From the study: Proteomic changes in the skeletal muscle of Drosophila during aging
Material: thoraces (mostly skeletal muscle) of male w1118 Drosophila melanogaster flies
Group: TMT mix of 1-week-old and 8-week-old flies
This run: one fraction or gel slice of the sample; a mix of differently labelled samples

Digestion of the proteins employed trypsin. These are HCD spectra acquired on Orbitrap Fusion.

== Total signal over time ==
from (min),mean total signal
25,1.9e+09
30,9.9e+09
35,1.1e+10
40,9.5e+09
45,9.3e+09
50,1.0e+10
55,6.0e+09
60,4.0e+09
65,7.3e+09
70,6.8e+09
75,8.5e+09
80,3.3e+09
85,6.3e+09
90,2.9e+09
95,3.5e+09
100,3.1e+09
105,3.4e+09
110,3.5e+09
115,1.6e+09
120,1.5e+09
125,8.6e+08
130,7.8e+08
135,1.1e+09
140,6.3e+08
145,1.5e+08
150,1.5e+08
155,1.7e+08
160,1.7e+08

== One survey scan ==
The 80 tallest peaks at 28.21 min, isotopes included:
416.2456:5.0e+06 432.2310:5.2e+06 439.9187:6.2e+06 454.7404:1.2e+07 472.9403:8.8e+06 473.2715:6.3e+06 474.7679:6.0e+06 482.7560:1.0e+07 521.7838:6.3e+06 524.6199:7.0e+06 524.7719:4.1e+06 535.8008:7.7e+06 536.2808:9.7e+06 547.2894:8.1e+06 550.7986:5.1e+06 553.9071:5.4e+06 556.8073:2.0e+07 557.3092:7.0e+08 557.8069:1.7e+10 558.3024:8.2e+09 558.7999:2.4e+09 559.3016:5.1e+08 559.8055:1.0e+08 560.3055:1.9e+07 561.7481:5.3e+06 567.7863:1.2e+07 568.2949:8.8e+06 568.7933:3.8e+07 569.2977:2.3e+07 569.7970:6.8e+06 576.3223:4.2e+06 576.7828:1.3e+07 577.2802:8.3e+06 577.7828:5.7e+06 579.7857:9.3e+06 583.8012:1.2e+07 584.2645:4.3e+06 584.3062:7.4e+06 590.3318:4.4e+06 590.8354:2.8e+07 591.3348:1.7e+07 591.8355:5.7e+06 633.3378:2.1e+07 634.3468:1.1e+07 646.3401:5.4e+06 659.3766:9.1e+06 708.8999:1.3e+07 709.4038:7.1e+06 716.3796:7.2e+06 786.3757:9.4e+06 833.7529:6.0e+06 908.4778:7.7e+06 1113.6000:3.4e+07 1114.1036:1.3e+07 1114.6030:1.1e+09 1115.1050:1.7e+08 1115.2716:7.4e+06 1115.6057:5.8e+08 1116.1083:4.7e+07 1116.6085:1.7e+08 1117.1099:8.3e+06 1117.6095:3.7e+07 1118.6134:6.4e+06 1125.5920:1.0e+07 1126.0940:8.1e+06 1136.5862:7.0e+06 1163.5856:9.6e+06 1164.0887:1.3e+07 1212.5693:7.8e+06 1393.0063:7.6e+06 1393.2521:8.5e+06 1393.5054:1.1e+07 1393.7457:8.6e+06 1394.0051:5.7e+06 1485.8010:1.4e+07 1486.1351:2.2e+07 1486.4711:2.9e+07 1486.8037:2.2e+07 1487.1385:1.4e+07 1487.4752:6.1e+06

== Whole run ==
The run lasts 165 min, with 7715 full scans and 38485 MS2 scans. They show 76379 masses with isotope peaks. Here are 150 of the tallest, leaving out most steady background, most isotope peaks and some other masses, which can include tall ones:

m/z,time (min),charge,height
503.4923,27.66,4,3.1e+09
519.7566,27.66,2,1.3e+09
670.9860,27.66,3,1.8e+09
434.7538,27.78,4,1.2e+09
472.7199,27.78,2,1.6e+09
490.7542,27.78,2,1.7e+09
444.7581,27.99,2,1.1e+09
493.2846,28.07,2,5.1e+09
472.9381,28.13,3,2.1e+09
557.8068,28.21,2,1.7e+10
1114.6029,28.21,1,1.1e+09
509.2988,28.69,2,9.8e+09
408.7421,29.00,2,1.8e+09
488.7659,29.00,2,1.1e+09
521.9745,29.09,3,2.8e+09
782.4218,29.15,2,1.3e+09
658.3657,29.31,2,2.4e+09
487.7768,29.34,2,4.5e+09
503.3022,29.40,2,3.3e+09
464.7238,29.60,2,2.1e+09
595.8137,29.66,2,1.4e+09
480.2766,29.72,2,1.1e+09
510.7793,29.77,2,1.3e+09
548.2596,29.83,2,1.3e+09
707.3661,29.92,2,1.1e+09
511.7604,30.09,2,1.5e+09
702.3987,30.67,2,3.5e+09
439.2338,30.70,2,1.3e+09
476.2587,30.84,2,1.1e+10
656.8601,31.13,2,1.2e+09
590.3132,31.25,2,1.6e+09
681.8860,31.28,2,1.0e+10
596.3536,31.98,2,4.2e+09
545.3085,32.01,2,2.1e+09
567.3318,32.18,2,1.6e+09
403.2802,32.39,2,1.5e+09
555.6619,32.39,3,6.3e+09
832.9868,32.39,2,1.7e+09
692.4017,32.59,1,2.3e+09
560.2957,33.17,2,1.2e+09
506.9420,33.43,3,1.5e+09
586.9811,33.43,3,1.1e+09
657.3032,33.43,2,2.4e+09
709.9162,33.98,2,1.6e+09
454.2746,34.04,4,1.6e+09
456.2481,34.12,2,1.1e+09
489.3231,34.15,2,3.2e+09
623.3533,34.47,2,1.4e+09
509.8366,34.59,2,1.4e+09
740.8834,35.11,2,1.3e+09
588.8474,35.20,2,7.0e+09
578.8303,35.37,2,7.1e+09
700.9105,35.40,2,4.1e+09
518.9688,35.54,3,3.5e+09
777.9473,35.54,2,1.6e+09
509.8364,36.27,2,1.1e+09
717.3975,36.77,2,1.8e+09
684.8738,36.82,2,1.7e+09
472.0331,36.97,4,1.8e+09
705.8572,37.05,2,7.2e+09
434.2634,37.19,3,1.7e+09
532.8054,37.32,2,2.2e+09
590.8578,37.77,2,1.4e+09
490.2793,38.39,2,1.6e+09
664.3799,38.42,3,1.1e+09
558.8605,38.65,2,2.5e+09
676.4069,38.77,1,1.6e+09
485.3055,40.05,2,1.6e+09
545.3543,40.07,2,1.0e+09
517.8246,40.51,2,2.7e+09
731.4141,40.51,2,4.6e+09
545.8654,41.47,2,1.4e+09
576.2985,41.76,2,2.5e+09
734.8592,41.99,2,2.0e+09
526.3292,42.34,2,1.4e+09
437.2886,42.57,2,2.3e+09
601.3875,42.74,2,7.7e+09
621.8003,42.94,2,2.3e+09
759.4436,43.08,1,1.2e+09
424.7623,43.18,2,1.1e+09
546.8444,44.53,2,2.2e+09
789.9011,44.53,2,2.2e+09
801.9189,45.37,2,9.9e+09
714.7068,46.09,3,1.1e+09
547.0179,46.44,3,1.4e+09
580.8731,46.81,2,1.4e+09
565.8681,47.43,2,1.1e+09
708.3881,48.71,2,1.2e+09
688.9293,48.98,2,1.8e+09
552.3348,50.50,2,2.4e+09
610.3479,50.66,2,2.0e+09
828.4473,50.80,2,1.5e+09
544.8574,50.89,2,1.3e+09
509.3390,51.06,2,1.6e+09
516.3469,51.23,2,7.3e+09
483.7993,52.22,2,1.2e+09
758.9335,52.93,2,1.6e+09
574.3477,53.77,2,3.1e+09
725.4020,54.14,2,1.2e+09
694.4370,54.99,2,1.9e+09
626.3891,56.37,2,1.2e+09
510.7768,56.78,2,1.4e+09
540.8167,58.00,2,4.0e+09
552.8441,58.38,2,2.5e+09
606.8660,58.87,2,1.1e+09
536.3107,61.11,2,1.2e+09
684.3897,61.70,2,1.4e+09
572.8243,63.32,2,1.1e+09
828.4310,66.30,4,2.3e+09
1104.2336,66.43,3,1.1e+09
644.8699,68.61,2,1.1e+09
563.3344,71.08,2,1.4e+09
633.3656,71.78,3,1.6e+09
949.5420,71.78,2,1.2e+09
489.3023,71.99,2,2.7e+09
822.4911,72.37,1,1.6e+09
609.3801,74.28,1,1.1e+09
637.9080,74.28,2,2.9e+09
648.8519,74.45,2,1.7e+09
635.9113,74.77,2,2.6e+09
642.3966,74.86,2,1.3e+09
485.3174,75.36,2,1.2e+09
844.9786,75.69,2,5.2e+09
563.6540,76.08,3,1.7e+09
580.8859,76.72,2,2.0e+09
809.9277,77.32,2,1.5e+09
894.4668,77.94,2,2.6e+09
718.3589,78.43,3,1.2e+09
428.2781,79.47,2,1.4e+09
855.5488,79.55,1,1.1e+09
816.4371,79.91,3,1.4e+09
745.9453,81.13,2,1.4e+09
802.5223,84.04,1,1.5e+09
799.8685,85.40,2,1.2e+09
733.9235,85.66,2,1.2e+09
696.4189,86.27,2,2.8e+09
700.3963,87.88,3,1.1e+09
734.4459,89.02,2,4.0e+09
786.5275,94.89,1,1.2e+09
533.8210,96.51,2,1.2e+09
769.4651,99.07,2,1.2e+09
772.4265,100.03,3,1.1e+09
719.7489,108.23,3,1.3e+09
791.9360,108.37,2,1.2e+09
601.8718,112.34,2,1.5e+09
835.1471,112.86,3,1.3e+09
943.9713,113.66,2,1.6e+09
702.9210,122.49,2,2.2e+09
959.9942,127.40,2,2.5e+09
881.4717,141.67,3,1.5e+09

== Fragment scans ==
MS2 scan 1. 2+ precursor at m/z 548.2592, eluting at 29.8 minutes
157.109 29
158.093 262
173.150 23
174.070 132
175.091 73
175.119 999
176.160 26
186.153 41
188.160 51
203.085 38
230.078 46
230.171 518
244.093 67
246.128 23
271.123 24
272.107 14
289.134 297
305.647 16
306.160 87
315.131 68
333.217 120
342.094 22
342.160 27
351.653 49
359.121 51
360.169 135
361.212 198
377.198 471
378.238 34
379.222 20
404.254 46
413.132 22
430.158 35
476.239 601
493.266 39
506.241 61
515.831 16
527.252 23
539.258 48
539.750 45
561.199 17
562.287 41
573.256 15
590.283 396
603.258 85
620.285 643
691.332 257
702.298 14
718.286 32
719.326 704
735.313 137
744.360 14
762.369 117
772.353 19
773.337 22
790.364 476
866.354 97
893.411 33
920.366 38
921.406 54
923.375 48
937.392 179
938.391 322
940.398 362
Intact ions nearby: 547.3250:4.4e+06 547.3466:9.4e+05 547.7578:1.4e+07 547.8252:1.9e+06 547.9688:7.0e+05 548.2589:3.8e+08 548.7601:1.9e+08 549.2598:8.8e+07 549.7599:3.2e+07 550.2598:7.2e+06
Leading candidate: (tmt)-MDNEAMR
Probability: 99%
Assigned peaks: [(157.109, "y1-H2O+"), (158.093, "y1-NH3+"), (175.091, "internal AM-CO"), (175.119, "y1+"), (203.085, "internal AM"), (230.078, "internal DN"), (230.171, "intact tag"), (244.093, "internal NE"), (289.134, "y2-NH3+"), (306.160, "y2+"), (315.131, "internal NEA"), (333.217, "a1+"), (359.121, "internal DNE"), (360.169, "y3-NH3+"), (361.212, "b1+"), (377.198, "y3+"), (430.158, "internal DNEA"), (476.239, "b2+"), (506.241, "y4+"), (539.258, "precursor-H2O++"), (539.750, "precursor-NH3++"), (562.287, "a3+"), (573.256, "b3-NH3+"), (590.283, "b3+"), (603.258, "y5-NH3+"), (620.285, "y5+"), (691.332, "a4+"), (702.298, "b4-NH3+"), (718.286, "y6-NH3+"), (719.326, "b4+"), (735.313, "y6+"), (762.369, "a5+"), (772.353, "b5-H2O+"), (773.337, "b5-NH3+"), (790.364, "b5+"), (893.411, "a6+"), (921.406, "b6+")]

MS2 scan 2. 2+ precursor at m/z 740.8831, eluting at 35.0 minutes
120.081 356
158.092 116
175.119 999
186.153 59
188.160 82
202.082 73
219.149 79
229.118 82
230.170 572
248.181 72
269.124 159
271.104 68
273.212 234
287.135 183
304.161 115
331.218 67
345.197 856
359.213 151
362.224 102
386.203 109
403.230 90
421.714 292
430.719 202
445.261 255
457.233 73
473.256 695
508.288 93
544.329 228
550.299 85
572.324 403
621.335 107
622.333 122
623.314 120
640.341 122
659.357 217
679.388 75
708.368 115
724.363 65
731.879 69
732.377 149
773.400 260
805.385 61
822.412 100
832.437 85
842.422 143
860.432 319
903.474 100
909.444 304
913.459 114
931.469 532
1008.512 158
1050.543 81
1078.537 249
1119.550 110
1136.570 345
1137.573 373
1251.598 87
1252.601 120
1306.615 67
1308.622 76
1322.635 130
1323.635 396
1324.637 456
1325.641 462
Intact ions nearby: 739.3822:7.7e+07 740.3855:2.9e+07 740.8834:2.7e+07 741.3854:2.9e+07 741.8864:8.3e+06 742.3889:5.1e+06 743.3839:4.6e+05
Leading candidate: (tmt)-DQVSNSAFVER
Probability: 99%
Assigned peaks: [(120.081, "immonium F"), (158.092, "y1-NH3+"), (175.119, "y1+"), (202.082, "internal SN"), (229.118, "internal VE"), (230.170, "intact tag"), (287.135, "y2-NH3+"), (304.161, "y2+"), (345.197, "b1+"), (386.203, "y3-NH3+"), (403.230, "y3+"), (445.261, "a2+"), (473.256, "b2+"), (544.329, "a3+"), (550.299, "y4+"), (572.324, "b3+"), (621.335, "y5+"), (659.357, "b4+"), (708.368, "y6+"), (731.879, "precursor-H2O++"), (732.377, "precursor-NH3++"), (773.400, "b5+"), (805.385, "y7-NH3+"), (822.412, "y7+"), (832.437, "a6+"), (842.422, "b6-H2O+"), (860.432, "b6+"), (903.474, "a7+"), (909.444, "y8+"), (913.459, "b7-H2O+"), (931.469, "b7+"), (1008.512, "y9+"), (1050.543, "a8+"), (1078.537, "b8+"), (1119.550, "y10-NH3+"), (1136.570, "y10+"), (1137.573, "y10+ isotope")]

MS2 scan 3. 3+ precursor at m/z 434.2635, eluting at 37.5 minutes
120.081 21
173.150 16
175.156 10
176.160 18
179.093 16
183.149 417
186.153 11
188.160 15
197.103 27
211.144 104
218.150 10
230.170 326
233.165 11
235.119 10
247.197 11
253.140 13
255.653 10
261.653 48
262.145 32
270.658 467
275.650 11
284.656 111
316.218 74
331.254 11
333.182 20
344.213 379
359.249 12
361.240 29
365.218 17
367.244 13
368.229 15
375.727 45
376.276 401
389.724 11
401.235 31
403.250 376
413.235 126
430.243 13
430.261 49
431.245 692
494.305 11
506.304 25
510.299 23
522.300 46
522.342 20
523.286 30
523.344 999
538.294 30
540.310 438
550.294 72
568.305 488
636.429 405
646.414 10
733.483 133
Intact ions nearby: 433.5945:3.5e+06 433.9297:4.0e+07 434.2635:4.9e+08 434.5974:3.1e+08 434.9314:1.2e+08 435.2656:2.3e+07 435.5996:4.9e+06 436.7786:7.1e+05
Leading candidate: (tmt)-NSHPLFK(tmt)
Probability: 99%
Assigned peaks: [(120.081, "immonium F"), (183.149, "internal PL-CO"), (211.144, "internal PL"), (230.170, "intact tag"), (235.119, "internal HP"), (275.650, "b3-H2O++"), (284.656, "b3++"), (316.218, "a1+"), (333.182, "b4++"), (344.213, "b1+"), (359.249, "y1-NH3+"), (367.244, "y4++"), (376.276, "y1+"), (389.724, "b5++"), (403.250, "a2+"), (413.235, "b2-H2O+"), (431.245, "b2+"), (523.344, "y2+"), (540.310, "a3+"), (550.294, "b3-H2O+"), (568.305, "b3+"), (636.429, "y3+"), (733.483, "y4+")]

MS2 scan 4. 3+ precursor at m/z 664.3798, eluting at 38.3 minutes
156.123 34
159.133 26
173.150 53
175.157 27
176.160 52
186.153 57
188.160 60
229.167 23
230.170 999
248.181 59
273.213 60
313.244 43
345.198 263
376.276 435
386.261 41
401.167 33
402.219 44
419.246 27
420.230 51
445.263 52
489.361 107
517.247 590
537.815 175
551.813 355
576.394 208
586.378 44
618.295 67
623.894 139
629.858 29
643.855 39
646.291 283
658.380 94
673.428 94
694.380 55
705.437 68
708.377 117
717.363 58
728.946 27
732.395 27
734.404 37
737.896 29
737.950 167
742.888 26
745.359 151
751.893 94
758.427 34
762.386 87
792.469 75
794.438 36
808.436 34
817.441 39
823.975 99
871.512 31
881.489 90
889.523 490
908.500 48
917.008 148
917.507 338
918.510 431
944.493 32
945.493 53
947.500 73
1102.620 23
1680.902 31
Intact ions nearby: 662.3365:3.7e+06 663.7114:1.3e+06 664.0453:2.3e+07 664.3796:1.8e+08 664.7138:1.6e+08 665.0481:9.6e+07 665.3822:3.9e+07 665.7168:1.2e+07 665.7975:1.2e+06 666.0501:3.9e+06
Leading candidate: (tmt)-DGDEVK(tmt)PSESIK(tmt)
Probability: 99%
Assigned peaks: [(230.170, "intact tag"), (345.198, "b1+"), (376.276, "y1+"), (401.167, "internal GDEV"), (402.219, "b2+"), (445.263, "y6++"), (489.361, "y2+"), (517.247, "b3+"), (551.813, "b6++"), (576.394, "y3+"), (586.378, "internal EVK(tmt)"), (618.295, "a4+"), (623.894, "y7++"), (643.855, "b8++"), (646.291, "b4+"), (658.380, "precursor-H2O+++"), (673.428, "y8++"), (705.437, "y4+"), (708.377, "b9++"), (717.363, "a5+"), (728.946, "y9-H2O++"), (737.950, "y9++"), (742.888, "b10-H2O++"), (745.359, "b5+"), (751.893, "b10++"), (792.469, "y5+"), (808.436, "b11++"), (823.975, "y11++"), (871.512, "y6-H2O+"), (889.523, "y6+"), (1102.620, "b6+")]

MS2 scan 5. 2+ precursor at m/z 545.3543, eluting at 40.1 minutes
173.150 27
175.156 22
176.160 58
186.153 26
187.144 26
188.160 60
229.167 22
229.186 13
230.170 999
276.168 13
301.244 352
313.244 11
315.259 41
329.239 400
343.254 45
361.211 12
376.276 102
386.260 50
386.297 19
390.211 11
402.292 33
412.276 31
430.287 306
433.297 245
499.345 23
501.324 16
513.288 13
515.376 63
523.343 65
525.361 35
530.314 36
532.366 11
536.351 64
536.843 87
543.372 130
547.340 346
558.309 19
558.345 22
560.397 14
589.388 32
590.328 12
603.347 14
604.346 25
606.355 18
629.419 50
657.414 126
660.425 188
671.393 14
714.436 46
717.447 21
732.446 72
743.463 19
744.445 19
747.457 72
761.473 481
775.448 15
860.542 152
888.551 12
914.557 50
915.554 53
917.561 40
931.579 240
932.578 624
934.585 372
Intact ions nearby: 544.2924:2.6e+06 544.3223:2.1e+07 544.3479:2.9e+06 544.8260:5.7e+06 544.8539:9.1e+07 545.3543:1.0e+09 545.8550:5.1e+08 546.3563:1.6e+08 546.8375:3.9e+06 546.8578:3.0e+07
Leading candidate: (tmt)-ISAGVGK(tmt)
Probability: 99%
Assigned peaks: [(230.170, "intact tag"), (315.259, "a1+"), (343.254, "b1+"), (376.276, "y1+"), (402.292, "a2+"), (412.276, "b2-H2O+"), (430.287, "b2+"), (433.297, "y2+"), (501.324, "b3+"), (532.366, "y3+"), (536.351, "precursor-H2O++"), (536.843, "precursor-NH3++"), (558.345, "b4+"), (589.388, "y4+"), (629.419, "a5+"), (657.414, "b5+"), (660.425, "y5+"), (714.436, "b6+"), (747.457, "y6+")]

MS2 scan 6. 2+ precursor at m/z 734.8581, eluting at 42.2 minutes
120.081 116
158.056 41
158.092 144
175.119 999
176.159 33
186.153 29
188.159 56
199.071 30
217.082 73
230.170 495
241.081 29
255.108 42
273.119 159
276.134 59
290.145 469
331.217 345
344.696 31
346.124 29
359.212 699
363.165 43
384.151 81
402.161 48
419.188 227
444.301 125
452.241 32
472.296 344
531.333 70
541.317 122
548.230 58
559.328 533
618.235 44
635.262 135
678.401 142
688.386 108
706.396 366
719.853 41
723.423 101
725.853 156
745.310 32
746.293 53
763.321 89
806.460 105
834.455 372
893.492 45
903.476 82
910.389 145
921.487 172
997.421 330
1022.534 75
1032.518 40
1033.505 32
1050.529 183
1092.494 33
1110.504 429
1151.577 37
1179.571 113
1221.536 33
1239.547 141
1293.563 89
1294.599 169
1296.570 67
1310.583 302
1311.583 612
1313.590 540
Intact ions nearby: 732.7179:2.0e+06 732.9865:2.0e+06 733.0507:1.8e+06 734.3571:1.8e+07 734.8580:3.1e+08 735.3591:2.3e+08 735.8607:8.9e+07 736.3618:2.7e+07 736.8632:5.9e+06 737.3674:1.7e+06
Leading candidate: (tmt)-ELSFQSEEDR
Probability: 99%
Assigned peaks: [(120.081, "immonium F"), (158.092, "y1-NH3+"), (175.119, "y1+"), (199.071, "internal SE-H2O"), (217.082, "internal SE"), (230.170, "intact tag"), (273.119, "y2-NH3+"), (276.134, "internal FQ"), (290.145, "y2+"), (331.217, "a1+"), (346.124, "internal SEE"), (359.212, "b1+"), (363.165, "internal SFQ"), (402.161, "y3-NH3+"), (419.188, "y3+"), (444.301, "a2+"), (472.296, "b2+"), (531.333, "a3+"), (541.317, "b3-H2O+"), (548.230, "y4+"), (559.328, "b3+"), (618.235, "y5-NH3+"), (635.262, "y5+"), (678.401, "a4+"), (688.386, "b4-H2O+"), (706.396, "b4+"), (725.853, "precursor-H2O++"), (745.310, "y6-H2O+"), (746.293, "y6-NH3+"), (763.321, "y6+"), (806.460, "a5+"), (834.455, "b5+"), (893.492, "a6+"), (903.476, "b6-H2O+"), (910.389, "y7+"), (921.487, "b6+"), (997.421, "y8+"), (1022.534, "a7+"), (1032.518, "b7-H2O+"), (1033.505, "b7-NH3+"), (1050.529, "b7+"), (1092.494, "y9-H2O+"), (1110.504, "y9+"), (1151.577, "a8+"), (1179.571, "b8+"), (1294.599, "b9+")]

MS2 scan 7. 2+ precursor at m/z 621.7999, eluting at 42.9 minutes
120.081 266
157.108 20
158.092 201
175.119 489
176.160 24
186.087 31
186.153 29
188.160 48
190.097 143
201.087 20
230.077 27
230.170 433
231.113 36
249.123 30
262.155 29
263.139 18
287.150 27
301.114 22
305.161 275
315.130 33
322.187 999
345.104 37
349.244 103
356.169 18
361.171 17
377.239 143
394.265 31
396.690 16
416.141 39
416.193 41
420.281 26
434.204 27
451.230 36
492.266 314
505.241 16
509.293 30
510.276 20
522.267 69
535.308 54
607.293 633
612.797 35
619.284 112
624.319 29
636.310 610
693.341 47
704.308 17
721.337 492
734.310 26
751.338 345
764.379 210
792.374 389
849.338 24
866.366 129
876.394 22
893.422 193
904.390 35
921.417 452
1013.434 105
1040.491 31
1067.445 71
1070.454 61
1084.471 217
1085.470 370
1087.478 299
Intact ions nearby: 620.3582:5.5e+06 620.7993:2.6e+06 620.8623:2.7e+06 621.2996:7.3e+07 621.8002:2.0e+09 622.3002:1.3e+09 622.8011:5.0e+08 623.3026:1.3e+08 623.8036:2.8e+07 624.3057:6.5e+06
Leading candidate: (tmt)-FDDNAEFR
Probability: 99%
Assigned peaks: [(120.081, "immonium F"), (157.108, "y1-H2O+"), (158.092, "y1-NH3+"), (175.119, "y1+"), (186.087, "internal NA"), (201.087, "internal AE"), (230.077, "internal DN"), (230.170, "intact tag"), (301.114, "internal DNA"), (305.161, "y2-NH3+"), (315.130, "internal NAE"), (322.187, "y2+"), (345.104, "internal DDN"), (349.244, "a1+"), (377.239, "b1+"), (416.141, "internal DDNA"), (434.204, "y3-NH3+"), (451.230, "y3+"), (492.266, "b2+"), (505.241, "y4-NH3+"), (522.267, "y4+"), (607.293, "b3+"), (612.797, "precursor-H2O++"), (619.284, "y5-NH3+"), (636.310, "y5+"), (693.341, "a4+"), (704.308, "b4-NH3+"), (721.337, "b4+"), (734.310, "y6-NH3+"), (751.338, "y6+"), (764.379, "a5+"), (792.374, "b5+"), (849.338, "y7-NH3+"), (866.366, "y7+"), (893.422, "a6+"), (904.390, "b6-NH3+"), (921.417, "b6+")]

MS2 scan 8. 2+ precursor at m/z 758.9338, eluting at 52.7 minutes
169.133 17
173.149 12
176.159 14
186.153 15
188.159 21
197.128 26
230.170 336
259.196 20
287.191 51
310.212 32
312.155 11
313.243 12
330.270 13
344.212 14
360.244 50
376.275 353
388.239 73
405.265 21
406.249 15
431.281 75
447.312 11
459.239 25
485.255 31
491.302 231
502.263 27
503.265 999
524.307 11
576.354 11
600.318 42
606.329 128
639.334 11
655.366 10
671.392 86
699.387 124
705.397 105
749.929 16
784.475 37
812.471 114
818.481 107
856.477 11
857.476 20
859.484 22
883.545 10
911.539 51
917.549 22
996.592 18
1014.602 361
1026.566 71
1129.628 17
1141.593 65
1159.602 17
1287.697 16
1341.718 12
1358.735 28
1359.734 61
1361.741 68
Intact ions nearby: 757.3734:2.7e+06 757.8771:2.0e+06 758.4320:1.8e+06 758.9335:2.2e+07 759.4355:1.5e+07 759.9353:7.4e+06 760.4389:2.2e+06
Leading candidate: (tmt)-GTDPVLVDDK(tmt)
Probability: 99%
Assigned peaks: [(169.133, "internal PV-CO"), (197.128, "internal PV"), (230.170, "intact tag"), (259.196, "a1+"), (287.191, "b1+"), (310.212, "internal PVL"), (312.155, "internal DPV"), (360.244, "a2+"), (376.275, "y1+"), (388.239, "b2+"), (485.255, "b3-H2O+"), (491.302, "y2+"), (503.265, "b3+"), (524.307, "internal PVLVD"), (600.318, "b4+"), (606.329, "y3+"), (639.334, "internal PVLVDD"), (671.392, "a5+"), (699.387, "b5+"), (705.397, "y4+"), (749.929, "precursor-H2O++"), (784.475, "a6+"), (812.471, "b6+"), (818.481, "y5+"), (883.545, "a7+"), (911.539, "b7+"), (917.549, "y6+"), (996.592, "y7-H2O+"), (1014.602, "y7+"), (1026.566, "b8+"), (1129.628, "y8+"), (1141.593, "b9+")]

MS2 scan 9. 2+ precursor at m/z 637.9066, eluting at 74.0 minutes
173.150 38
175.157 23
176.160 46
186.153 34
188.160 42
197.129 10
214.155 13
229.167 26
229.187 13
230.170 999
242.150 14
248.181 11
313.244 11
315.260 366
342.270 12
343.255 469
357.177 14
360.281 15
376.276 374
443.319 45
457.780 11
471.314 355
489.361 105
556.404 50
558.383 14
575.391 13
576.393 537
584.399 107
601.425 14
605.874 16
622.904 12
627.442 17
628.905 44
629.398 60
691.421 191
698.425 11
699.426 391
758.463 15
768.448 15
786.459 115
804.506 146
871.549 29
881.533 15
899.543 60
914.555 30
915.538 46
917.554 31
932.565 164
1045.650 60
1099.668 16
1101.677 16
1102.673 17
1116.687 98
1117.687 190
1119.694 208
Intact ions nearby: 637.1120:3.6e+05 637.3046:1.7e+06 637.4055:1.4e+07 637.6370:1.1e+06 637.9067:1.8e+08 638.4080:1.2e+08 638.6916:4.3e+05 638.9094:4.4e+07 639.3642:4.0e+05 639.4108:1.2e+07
Leading candidate: (tmt)-IQLDSLK(tmt)
Probability: 99%
Assigned peaks: [(214.155, "internal QL-CO"), (230.170, "intact tag"), (242.150, "internal QL"), (315.260, "a1+"), (343.255, "b1+"), (357.177, "internal QLD"), (376.276, "y1+"), (443.319, "a2+"), (457.780, "y6-H2O++"), (471.314, "b2+"), (489.361, "y2+"), (556.404, "a3+"), (558.383, "y3-H2O+"), (576.393, "y3+"), (584.399, "b3+"), (628.905, "precursor-H2O++"), (629.398, "precursor-NH3++"), (691.421, "y4+"), (699.426, "b4+"), (758.463, "a5+"), (768.448, "b5-H2O+"), (786.459, "b5+"), (804.506, "y5+"), (871.549, "a6+"), (881.533, "b6-H2O+"), (899.543, "b6+"), (914.555, "y6-H2O+"), (915.538, "y6-NH3+"), (932.565, "y6+")]

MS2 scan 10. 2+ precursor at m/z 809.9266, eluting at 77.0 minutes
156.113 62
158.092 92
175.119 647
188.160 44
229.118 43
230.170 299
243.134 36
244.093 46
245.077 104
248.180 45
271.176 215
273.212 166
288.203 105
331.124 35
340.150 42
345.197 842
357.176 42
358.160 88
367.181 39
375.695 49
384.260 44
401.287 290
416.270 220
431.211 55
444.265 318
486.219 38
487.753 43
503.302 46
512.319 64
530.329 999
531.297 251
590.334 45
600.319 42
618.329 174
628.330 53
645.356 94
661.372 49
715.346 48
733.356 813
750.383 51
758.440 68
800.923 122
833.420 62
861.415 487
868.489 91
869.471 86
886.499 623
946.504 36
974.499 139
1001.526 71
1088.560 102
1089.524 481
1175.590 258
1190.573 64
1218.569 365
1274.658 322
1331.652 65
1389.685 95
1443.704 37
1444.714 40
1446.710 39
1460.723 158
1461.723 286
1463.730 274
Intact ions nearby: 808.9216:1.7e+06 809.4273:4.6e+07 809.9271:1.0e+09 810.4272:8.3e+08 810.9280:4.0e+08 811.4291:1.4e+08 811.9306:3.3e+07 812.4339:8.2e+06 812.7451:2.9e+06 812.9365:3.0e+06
Leading candidate: (tmt)-DVSSDQLDEILR
Probability: 99%
Assigned peaks: [(158.092, "y1-NH3+"), (175.119, "y1+"), (229.118, "internal LD"), (230.170, "intact tag"), (243.134, "internal EI"), (244.093, "internal DQ"), (245.077, "internal DE"), (271.176, "y2-NH3+"), (288.203, "y2+"), (331.124, "internal SDQ"), (340.150, "internal LDE-H2O"), (345.197, "b1+"), (357.176, "internal DQL"), (358.160, "internal LDE"), (384.260, "y3-NH3+"), (401.287, "y3+"), (416.270, "a2+"), (444.265, "b2+"), (486.219, "internal QLDE"), (503.302, "a3+"), (512.319, "y4-H2O+"), (530.329, "y4+"), (531.297, "b3+"), (590.334, "a4+"), (600.319, "b4-H2O+"), (618.329, "b4+"), (628.330, "y5-NH3+"), (645.356, "y5+"), (715.346, "b5-H2O+"), (733.356, "b5+"), (758.440, "y6+"), (800.923, "precursor-H2O++"), (833.420, "a6+"), (861.415, "b6+"), (868.489, "y7-H2O+"), (869.471, "y7-NH3+"), (886.499, "y7+"), (946.504, "a7+"), (974.499, "b7+"), (1001.526, "y8+"), (1088.560, "y9+"), (1089.524, "b8+"), (1175.590, "y10+"), (1190.573, "a9+"), (1218.569, "b9+"), (1274.658, "y11+"), (1331.652, "b10+")]

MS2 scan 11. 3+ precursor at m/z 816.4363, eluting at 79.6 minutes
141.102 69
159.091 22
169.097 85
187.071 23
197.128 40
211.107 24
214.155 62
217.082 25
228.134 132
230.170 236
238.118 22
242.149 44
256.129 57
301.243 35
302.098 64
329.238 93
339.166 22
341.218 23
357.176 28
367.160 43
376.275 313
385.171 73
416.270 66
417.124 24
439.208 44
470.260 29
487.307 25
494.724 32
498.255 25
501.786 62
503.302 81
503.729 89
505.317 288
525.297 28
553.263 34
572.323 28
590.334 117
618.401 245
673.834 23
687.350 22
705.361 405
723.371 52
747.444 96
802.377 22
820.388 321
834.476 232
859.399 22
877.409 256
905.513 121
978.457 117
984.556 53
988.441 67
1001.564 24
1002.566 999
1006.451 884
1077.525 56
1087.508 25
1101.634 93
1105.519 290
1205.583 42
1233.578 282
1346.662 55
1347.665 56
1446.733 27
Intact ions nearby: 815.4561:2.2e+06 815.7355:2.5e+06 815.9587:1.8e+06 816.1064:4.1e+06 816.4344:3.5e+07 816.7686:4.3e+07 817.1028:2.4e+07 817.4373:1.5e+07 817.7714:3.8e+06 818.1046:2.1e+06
Leading candidate: (tmt)-VSSSDDGEVQIVPASELEK(tmt)
Probability: 99%
Assigned peaks: [(141.102, "internal PA-CO"), (169.097, "internal PA"), (187.071, "internal GE"), (197.128, "internal VP"), (214.155, "internal QI-CO"), (217.082, "internal SE"), (228.134, "internal VQ"), (230.170, "intact tag"), (238.118, "internal PAS-H2O"), (242.149, "internal QI"), (256.129, "internal PAS"), (301.243, "a1+"), (302.098, "internal DGE"), (329.238, "b1+"), (339.166, "internal EVQ-H2O"), (341.218, "internal VQI"), (357.176, "internal EVQ"), (376.275, "y1+"), (385.171, "internal PASE"), (416.270, "b2+"), (417.124, "internal DDGE"), (470.260, "internal EVQI"), (487.307, "y2-H2O+"), (498.255, "internal PASEL"), (501.786, "y7++"), (503.302, "b3+"), (505.317, "y2+"), (572.323, "b4-H2O+"), (590.334, "b4+"), (618.401, "y3+"), (687.350, "b5-H2O+"), (705.361, "b5+"), (747.444, "y4+"), (802.377, "b6-H2O+"), (820.388, "b6+"), (834.476, "y5+"), (859.399, "b7-H2O+"), (877.409, "b7+"), (905.513, "y6+"), (978.457, "a8+"), (984.556, "y7-H2O+"), (988.441, "b8-H2O+"), (1002.566, "y7+"), (1006.451, "b8+"), (1077.525, "a9+"), (1087.508, "b9-H2O+"), (1101.634, "y8+"), (1105.519, "b9+"), (1205.583, "a10+"), (1233.578, "b10+"), (1346.662, "b11+"), (1347.665, "b11+ isotope")]

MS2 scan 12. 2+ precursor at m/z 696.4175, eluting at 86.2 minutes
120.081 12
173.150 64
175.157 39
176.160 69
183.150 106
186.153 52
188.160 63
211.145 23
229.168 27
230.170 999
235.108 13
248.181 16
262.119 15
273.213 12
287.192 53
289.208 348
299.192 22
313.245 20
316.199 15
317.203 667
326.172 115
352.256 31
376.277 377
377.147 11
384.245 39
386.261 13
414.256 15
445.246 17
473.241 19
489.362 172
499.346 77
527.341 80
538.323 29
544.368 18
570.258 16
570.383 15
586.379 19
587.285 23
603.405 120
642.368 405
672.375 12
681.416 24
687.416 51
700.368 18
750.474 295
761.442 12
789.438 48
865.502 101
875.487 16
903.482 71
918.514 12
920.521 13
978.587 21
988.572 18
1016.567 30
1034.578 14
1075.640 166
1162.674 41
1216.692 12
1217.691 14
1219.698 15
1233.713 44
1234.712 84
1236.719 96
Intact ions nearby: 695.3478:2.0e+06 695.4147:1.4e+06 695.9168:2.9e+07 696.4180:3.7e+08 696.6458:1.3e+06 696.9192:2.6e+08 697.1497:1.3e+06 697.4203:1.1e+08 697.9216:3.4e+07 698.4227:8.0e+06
Leading candidate: (tmt)-SPIDFNLK(tmt)
Probability: 99%
Assigned peaks: [(120.081, "immonium F"), (183.150, "internal PI-CO"), (211.145, "internal PI"), (230.170, "intact tag"), (262.119, "internal FN"), (289.208, "a1+"), (317.203, "b1+"), (326.172, "internal PID"), (376.277, "y1+"), (377.147, "internal DFN"), (386.261, "a2+"), (414.256, "b2+"), (473.241, "internal PIDF"), (489.362, "y2+"), (499.346, "a3+"), (527.341, "b3+"), (538.323, "y7++"), (586.379, "y3-NH3+"), (587.285, "internal PIDFN"), (603.405, "y3+"), (642.368, "b4+"), (687.416, "precursor-H2O++"), (700.368, "internal PIDFNL"), (750.474, "y4+"), (761.442, "a5+"), (789.438, "b5+"), (865.502, "y5+"), (875.487, "a6+"), (903.482, "b6+"), (978.587, "y6+"), (988.572, "a7+"), (1016.567, "b7+"), (1075.640, "y7+")]

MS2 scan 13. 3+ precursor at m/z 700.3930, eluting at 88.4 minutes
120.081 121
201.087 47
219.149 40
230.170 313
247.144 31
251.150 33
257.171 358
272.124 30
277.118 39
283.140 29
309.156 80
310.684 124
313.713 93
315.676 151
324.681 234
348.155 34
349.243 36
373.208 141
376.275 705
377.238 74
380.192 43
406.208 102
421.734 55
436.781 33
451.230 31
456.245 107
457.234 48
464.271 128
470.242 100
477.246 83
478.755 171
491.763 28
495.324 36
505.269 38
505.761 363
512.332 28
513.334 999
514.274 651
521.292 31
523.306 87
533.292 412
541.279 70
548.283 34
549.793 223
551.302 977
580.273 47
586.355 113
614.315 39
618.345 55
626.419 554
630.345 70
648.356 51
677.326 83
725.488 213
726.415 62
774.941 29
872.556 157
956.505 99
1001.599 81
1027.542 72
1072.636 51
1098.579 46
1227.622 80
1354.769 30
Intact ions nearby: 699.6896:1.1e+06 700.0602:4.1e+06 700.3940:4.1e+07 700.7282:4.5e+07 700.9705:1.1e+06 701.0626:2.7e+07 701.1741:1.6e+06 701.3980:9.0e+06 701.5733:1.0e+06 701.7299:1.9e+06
Leading candidate: (tmt)-FSSPPPNAAEFVIHK(tmt)
Probability: 99%
Assigned peaks: [(120.081, "immonium F"), (201.087, "internal AE"), (219.149, "internal FV-CO"), (230.170, "intact tag"), (247.144, "internal FV"), (251.150, "internal IH"), (257.171, "y2++"), (272.124, "internal SSP"), (277.118, "internal EF"), (283.140, "internal PNA"), (309.156, "internal PPN"), (313.713, "y3++"), (348.155, "internal AEF"), (349.243, "a1+"), (376.275, "y1+"), (377.238, "b1+"), (380.192, "internal PPNA"), (406.208, "internal PPPN"), (436.781, "y5++"), (451.230, "internal PPNAA"), (464.271, "b2+"), (477.246, "internal PPPNA"), (495.324, "y2-H2O+"), (513.334, "y2+"), (523.306, "a3+"), (533.292, "b3-H2O+"), (548.283, "internal PPPNAA"), (551.302, "b3+"), (580.273, "internal PPNAAE"), (626.419, "y3+"), (630.345, "b4-H2O+"), (648.356, "b4+"), (725.488, "y4+"), (726.415, "y11++"), (774.941, "y12++"), (872.556, "y5+"), (956.505, "b7+"), (1001.599, "y6+"), (1027.542, "b8+"), (1072.636, "y7+"), (1098.579, "b9+"), (1227.622, "b10+"), (1354.769, "y10+")]

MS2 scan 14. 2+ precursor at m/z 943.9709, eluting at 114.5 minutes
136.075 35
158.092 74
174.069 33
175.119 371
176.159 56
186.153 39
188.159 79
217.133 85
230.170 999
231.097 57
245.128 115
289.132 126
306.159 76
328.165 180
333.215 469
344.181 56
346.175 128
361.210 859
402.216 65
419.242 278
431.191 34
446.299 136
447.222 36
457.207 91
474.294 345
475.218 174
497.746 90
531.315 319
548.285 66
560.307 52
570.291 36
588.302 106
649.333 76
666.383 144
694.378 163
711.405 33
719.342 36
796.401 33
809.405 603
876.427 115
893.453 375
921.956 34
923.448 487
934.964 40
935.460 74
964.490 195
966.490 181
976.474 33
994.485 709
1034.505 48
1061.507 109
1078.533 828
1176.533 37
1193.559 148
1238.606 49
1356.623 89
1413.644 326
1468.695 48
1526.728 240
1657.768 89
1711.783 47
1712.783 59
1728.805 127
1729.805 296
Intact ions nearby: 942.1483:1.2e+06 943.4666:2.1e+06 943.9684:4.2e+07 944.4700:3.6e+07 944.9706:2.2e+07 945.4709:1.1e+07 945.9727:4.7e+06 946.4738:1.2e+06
Leading candidate: (tmt)-MLGYDNAPFTELMR
Probability: 99%
Assigned peaks: [(136.075, "immonium Y"), (158.092, "y1-NH3+"), (175.119, "y1+"), (217.133, "internal PF-CO"), (230.170, "intact tag"), (231.097, "internal TE"), (245.128, "internal PF"), (289.132, "y2-NH3+"), (306.159, "y2+"), (328.165, "internal PFT-H2O"), (333.215, "a1+"), (344.181, "internal TEL"), (346.175, "internal PFT"), (361.210, "b1+"), (402.216, "y3-NH3+"), (419.242, "y3+"), (446.299, "a2+"), (474.294, "b2+"), (475.218, "internal PFTE"), (531.315, "b3+"), (548.285, "y4+"), (588.302, "internal PFTEL"), (649.333, "y5+"), (666.383, "a4+"), (694.378, "b4+"), (719.342, "internal PFTELM"), (796.401, "y6+"), (809.405, "b5+"), (876.427, "y7-NH3+"), (893.453, "y7+"), (923.448, "b6+"), (934.964, "precursor-H2O++"), (935.460, "precursor-NH3++"), (964.490, "y8+"), (966.490, "a7+"), (976.474, "b7-H2O+"), (994.485, "b7+"), (1061.507, "y9-NH3+"), (1078.533, "y9+"), (1176.533, "y10-NH3+"), (1193.559, "y10+"), (1238.606, "b9+"), (1356.623, "y11+"), (1413.644, "y12+"), (1468.695, "b11+"), (1526.728, "y13+")]

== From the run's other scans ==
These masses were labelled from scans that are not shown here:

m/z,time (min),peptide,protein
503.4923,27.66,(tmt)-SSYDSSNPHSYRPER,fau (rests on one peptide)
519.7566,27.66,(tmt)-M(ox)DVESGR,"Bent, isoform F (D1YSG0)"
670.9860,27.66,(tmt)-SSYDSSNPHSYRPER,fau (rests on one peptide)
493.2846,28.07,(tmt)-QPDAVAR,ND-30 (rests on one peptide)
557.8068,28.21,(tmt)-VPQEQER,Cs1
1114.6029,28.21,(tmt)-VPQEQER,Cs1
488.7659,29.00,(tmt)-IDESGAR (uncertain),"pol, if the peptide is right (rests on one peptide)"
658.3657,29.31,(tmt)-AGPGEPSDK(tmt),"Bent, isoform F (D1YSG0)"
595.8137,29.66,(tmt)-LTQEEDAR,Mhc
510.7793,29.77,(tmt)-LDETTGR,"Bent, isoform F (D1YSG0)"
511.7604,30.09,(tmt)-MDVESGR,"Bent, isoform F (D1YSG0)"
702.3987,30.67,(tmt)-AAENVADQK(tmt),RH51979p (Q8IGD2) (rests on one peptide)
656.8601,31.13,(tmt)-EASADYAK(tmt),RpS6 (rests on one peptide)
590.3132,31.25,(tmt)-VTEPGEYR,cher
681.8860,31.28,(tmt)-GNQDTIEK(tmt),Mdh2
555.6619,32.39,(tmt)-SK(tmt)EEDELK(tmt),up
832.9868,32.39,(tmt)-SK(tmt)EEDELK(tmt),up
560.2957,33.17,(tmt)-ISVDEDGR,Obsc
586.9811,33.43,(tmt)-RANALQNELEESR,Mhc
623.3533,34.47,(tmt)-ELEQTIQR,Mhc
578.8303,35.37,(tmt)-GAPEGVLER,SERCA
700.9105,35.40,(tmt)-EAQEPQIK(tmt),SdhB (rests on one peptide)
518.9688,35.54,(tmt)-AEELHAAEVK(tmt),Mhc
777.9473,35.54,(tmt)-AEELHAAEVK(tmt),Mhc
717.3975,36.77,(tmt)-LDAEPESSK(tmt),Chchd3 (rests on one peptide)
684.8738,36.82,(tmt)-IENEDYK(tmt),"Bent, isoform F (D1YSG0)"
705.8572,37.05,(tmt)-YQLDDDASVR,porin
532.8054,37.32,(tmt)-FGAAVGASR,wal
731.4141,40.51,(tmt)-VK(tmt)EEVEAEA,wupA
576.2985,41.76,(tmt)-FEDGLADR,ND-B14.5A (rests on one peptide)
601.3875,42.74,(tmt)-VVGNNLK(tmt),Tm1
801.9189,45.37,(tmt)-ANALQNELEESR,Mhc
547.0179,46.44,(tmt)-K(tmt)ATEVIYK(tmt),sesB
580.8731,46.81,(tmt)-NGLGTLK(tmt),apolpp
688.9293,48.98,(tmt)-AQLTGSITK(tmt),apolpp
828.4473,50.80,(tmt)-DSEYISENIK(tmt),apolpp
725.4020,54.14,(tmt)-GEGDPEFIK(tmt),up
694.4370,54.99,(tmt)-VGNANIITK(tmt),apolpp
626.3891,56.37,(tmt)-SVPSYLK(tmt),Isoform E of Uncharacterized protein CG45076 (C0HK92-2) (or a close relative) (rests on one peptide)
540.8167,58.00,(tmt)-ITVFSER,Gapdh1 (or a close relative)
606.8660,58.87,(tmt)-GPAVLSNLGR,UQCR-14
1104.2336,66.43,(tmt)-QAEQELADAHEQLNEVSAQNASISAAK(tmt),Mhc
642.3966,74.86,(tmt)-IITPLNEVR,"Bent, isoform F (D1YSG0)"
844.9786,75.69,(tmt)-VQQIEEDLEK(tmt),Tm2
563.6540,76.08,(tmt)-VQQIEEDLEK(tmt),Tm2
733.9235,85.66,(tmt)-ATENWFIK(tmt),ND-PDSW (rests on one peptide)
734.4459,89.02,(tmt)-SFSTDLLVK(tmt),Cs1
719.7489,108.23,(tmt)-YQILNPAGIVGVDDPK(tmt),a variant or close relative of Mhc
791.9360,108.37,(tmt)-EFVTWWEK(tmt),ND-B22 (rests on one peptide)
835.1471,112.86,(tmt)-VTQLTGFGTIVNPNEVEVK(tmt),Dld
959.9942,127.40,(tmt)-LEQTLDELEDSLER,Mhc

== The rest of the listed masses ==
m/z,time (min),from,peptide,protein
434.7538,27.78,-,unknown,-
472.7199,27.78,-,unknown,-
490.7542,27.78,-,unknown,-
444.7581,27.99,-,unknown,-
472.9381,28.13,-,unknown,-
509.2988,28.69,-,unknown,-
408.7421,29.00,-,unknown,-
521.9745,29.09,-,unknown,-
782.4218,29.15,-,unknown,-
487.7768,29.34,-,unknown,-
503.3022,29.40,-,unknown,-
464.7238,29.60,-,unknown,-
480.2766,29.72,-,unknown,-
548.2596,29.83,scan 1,(tmt)-MDNEAMR,"Bent, isoform F (D1YSG0)"
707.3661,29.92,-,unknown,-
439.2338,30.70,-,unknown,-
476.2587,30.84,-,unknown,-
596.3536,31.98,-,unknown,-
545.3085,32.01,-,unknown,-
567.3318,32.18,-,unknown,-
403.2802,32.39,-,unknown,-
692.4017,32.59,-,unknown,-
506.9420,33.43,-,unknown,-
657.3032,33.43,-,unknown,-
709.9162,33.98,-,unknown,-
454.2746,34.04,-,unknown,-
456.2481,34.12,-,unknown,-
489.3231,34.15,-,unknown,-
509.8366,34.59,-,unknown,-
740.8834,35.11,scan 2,(tmt)-DQVSNSAFVER,Hsp83
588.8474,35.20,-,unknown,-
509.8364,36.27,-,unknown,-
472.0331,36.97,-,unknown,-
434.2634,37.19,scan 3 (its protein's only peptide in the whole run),(tmt)-NSHPLFK(tmt),mt:Cyt-b (rests on one peptide)
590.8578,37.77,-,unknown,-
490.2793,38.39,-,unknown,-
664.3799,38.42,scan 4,(tmt)-DGDEVK(tmt)PSESIK(tmt),Obsc
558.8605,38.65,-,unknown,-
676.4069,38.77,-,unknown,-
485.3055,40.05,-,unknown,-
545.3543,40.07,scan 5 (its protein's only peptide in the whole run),(tmt)-ISAGVGK(tmt),Ebp (rests on one peptide)
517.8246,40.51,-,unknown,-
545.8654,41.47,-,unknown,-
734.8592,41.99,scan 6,(tmt)-ELSFQSEEDR,Mhc
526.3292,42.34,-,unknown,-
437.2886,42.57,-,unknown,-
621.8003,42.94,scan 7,(tmt)-FDDNAEFR,ScsbetaA
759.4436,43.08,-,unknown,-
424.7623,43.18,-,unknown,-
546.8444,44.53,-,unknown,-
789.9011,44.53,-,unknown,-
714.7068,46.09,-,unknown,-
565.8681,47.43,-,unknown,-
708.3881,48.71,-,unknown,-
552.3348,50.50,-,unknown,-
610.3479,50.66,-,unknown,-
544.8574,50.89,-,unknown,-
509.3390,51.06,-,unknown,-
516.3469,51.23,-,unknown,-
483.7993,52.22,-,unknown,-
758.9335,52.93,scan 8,(tmt)-GTDPVLVDDK(tmt),Pgi
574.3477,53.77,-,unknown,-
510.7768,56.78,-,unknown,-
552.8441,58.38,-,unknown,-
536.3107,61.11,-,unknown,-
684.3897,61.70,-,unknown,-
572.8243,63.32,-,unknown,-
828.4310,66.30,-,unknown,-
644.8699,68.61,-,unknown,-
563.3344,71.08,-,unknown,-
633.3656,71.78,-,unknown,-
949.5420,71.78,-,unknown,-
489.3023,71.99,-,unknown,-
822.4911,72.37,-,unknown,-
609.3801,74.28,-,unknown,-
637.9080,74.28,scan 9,(tmt)-IQLDSLK(tmt),Strn-Mlck
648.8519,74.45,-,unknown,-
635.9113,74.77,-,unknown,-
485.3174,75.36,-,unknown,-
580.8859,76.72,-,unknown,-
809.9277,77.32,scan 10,(tmt)-DVSSDQLDEILR,Atpalpha
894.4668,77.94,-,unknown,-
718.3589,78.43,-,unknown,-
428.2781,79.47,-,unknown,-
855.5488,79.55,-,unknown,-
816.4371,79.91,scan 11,(tmt)-VSSSDDGEVQIVPASELEK(tmt),LP08340p (A9UNH0)
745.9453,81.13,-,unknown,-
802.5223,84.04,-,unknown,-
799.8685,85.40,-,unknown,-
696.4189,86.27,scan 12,(tmt)-SPIDFNLK(tmt),Glyp
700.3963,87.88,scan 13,(tmt)-FSSPPPNAAEFVIHK(tmt),Ogdh1
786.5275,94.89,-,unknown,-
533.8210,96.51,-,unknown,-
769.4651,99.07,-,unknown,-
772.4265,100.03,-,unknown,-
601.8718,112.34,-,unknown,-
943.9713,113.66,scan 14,(tmt)-MLGYDNAPFTELMR,Cs1
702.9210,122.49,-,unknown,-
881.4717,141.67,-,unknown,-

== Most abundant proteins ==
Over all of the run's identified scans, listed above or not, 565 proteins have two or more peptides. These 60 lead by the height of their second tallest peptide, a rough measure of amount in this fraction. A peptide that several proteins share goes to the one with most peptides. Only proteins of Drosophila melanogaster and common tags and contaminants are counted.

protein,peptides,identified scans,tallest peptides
"Probable citrate synthase, mitochondrial (Cs1, Q9W401)",7,352,1.7e+10 4.0e+09 1.6e+09
"Myosin heavy chain, muscle (Mhc, P05661)",45,215,9.9e+09 3.5e+09 2.5e+09
"Apolipophorins (apolpp, Q9V496)",13,44,1.9e+09 1.8e+09 1.5e+09
"Bent, isoform F (bt, D1YSG0)",26,79,2.4e+09 1.7e+09 1.5e+09
"Troponin T, skeletal muscle (up, P19351)",7,17,6.3e+09 1.2e+09 2.7e+07
"Protein Obscurin (Obsc, A8DYP0)",15,28,1.2e+09 1.1e+09 5.0e+08
"LD07532p (wal, Q7KLW5)",3,10,2.2e+09 8.3e+08 2.7e+06
"Tubulin beta-1 chain (betaTub56D, Q24560) (or a close relative)",5,159,1.0e+09 7.0e+08 6.2e+07
"Dihydrolipoyl dehydrogenase (Dld, Q9VVL7)",4,28,1.3e+09 6.1e+08 6.2e+07
"V-type proton ATPase catalytic subunit A isoform 2 (Vha68-2, Q27331)",5,14,1.3e+09 5.8e+08 5.1e+08
"Heat shock protein 83 (Hsp83, P02828)",5,47,1.3e+09 5.2e+08 3.1e+08
"Viking, isoform A (vkg, Q9VMV5)",2,2,7.4e+08 5.2e+08
"Short stop, isoform H (shot, A1Z9J3)",26,46,5.6e+08 4.9e+08 3.6e+08
"ADP,ATP carrier protein (sesB, Q26365)",9,28,1.4e+09 4.8e+08 4.6e+07
"Triosephosphate isomerase (Tpi, P29613)",4,10,5.3e+09 4.7e+08 2.8e+07
"Titin (sls, Q9I7U4)",33,79,8.7e+08 4.4e+08 4.1e+08
"Tropomyosin-1, isoforms 9A/A/B (Tm1, P06754)",8,28,7.7e+09 4.3e+08 1.5e+08
"Proline dehydrogenase 1, mitochondrial (slgA, Q04499)",6,72,6.2e+08 4.2e+08 1.7e+08
"Alpha-actinin, sarcomeric (Actn, P18091)",7,26,1.0e+09 3.8e+08 1.6e+08
"Filamin-A (cher, Q9VEN1)",11,27,1.6e+09 3.7e+08 2.8e+08
"Hulk, isoform F (hlk, E1JGY6)",4,17,5.8e+08 3.7e+08 2.9e+08
"Fatty acid synthase (FASN1, B7Z001)",6,31,5.5e+08 3.6e+08 1.3e+08
"Large ribosomal subunit protein uL6 (RpL9, P50882)",2,5,3.9e+08 3.6e+08
"Tropomyosin-2 (Tm2, P09491)",4,36,5.2e+09 3.5e+08 7.1e+07
"Aspartate aminotransferase, cytoplasmic (Got1, Q8IHB4)",2,7,4.5e+08 3.4e+08
"Inorganic pyrophosphatase (Nurf-38, O77460)",3,74,7.7e+08 3.3e+08 1.3e+07
"Vinculin (Vinc, O46037)",4,13,3.7e+08 3.3e+08 1.2e+08
"Ryanodine receptor (RyR, Q24498)",6,18,4.6e+08 3.1e+08 1.9e+08
"Glucose-6-phosphate isomerase (Pgi, P52029)",4,14,1.6e+09 3.1e+08 2.6e+07
"Small ribosomal subunit protein eS25 (RpS25, P48588)",2,6,4.1e+08 3.0e+08
IP15841p (Q29QY5),2,7,3.1e+08 2.5e+08
"PDZ and LIM domain protein Zasp (Zasp52, A1ZA47)",10,47,1.0e+09 2.4e+08 3.1e+07
"Mf5 protein (Mf, Q9VFC7)",2,19,1.0e+09 2.4e+08
"Catalase (Cat, P17336)",4,11,4.4e+08 2.4e+08 1.4e+08
"V-type proton ATPase subunit C (Vha44, Q9V7N5)",4,30,3.7e+08 2.3e+08 2.3e+08
"Lamin Dm0 (Lam, P08928)",4,9,2.6e+08 2.2e+08 7.4e+07
"Uncharacterized protein, isoform L (Dmel\CG1674, H9XVM9)",5,36,4.1e+08 2.1e+08 1.2e+08
"Spectrin alpha chain (alpha-Spec, P13395)",7,16,3.8e+08 2.1e+08 2.0e+08
"Protein hu-li tai shao (hts, Q02645)",3,10,3.0e+08 2.0e+08 1.2e+07
"LD13611p (anon-EST:Posey113, Q9W4R9)",2,2,4.0e+08 2.0e+08
LP08340p (A9UNH0),2,15,1.4e+09 1.9e+08
"Calcium-transporting ATPase sarcoplasmic/endoplasmic reticulum type (SERCA, P22700)",6,18,7.1e+09 1.8e+08 7.1e+07
"transketolase (Tkt, Q9VHN7)",3,10,2.5e+08 1.8e+08 3.6e+07
"Probable phosphorylase b kinase regulatory subunit beta (CG8475, Q9VLS1)",2,5,2.4e+08 1.8e+08
"Spectrin beta chain (beta-Spec, Q00963)",9,44,2.2e+08 1.7e+08 1.7e+08
"Protein Turandot C (TotC, Q8IN43)",2,8,4.0e+08 1.7e+08
"AP-2 complex subunit alpha (AP-2alpha, P91926)",3,6,1.7e+08 1.7e+08 3.8e+07
"Junctophilin (jp, Q966S5)",2,4,2.4e+08 1.7e+08
"Uncharacterized protein, isoform A (CG32950, Q9VBC1)",2,2,6.0e+08 1.7e+08
"Protein 4.1 homolog (cora, Q9V8R9)",4,11,4.2e+08 1.6e+08 1.5e+08
"Trifunctional enzyme subunit alpha, mitochondrial (Mtpalpha, Q9V397)",5,43,4.8e+08 1.5e+08 2.1e+07
"Glutamate synthase [NADH] (Glts, M9NFH8)",5,16,1.6e+08 1.5e+08 1.0e+08
"T-complex protein 1 subunit eta (CCT7, Q9VHL2)",3,7,1.7e+08 1.4e+08 6.9e+07
"Heat shock protein 83 (Gp93, Q9VAY2)",2,3,1.7e+08 1.4e+08
"MICOS complex subunit Mic60 (Mitofilin, P91928)",6,27,5.7e+08 1.3e+08 1.2e+08
"NADPH--cytochrome P450 reductase (Cpr, Q27597)",4,9,2.1e+08 1.3e+08 1.2e+08
"Alpha-mannosidase (LManII, Q8IPB7)",4,6,3.6e+08 1.3e+08 1.6e+07
"ATP synthase subunit beta, mitochondrial (ATPsynbeta, Q05825)",9,25,1.9e+08 1.2e+08 6.5e+07
"Restin homolog (CLIP-190, Q9VJE5)",5,11,8.5e+08 1.2e+08 5.7e+07
"alpha-glucosidase (CG14935, A9UND4)",5,10,3.9e+08 1.2e+08 3.5e+07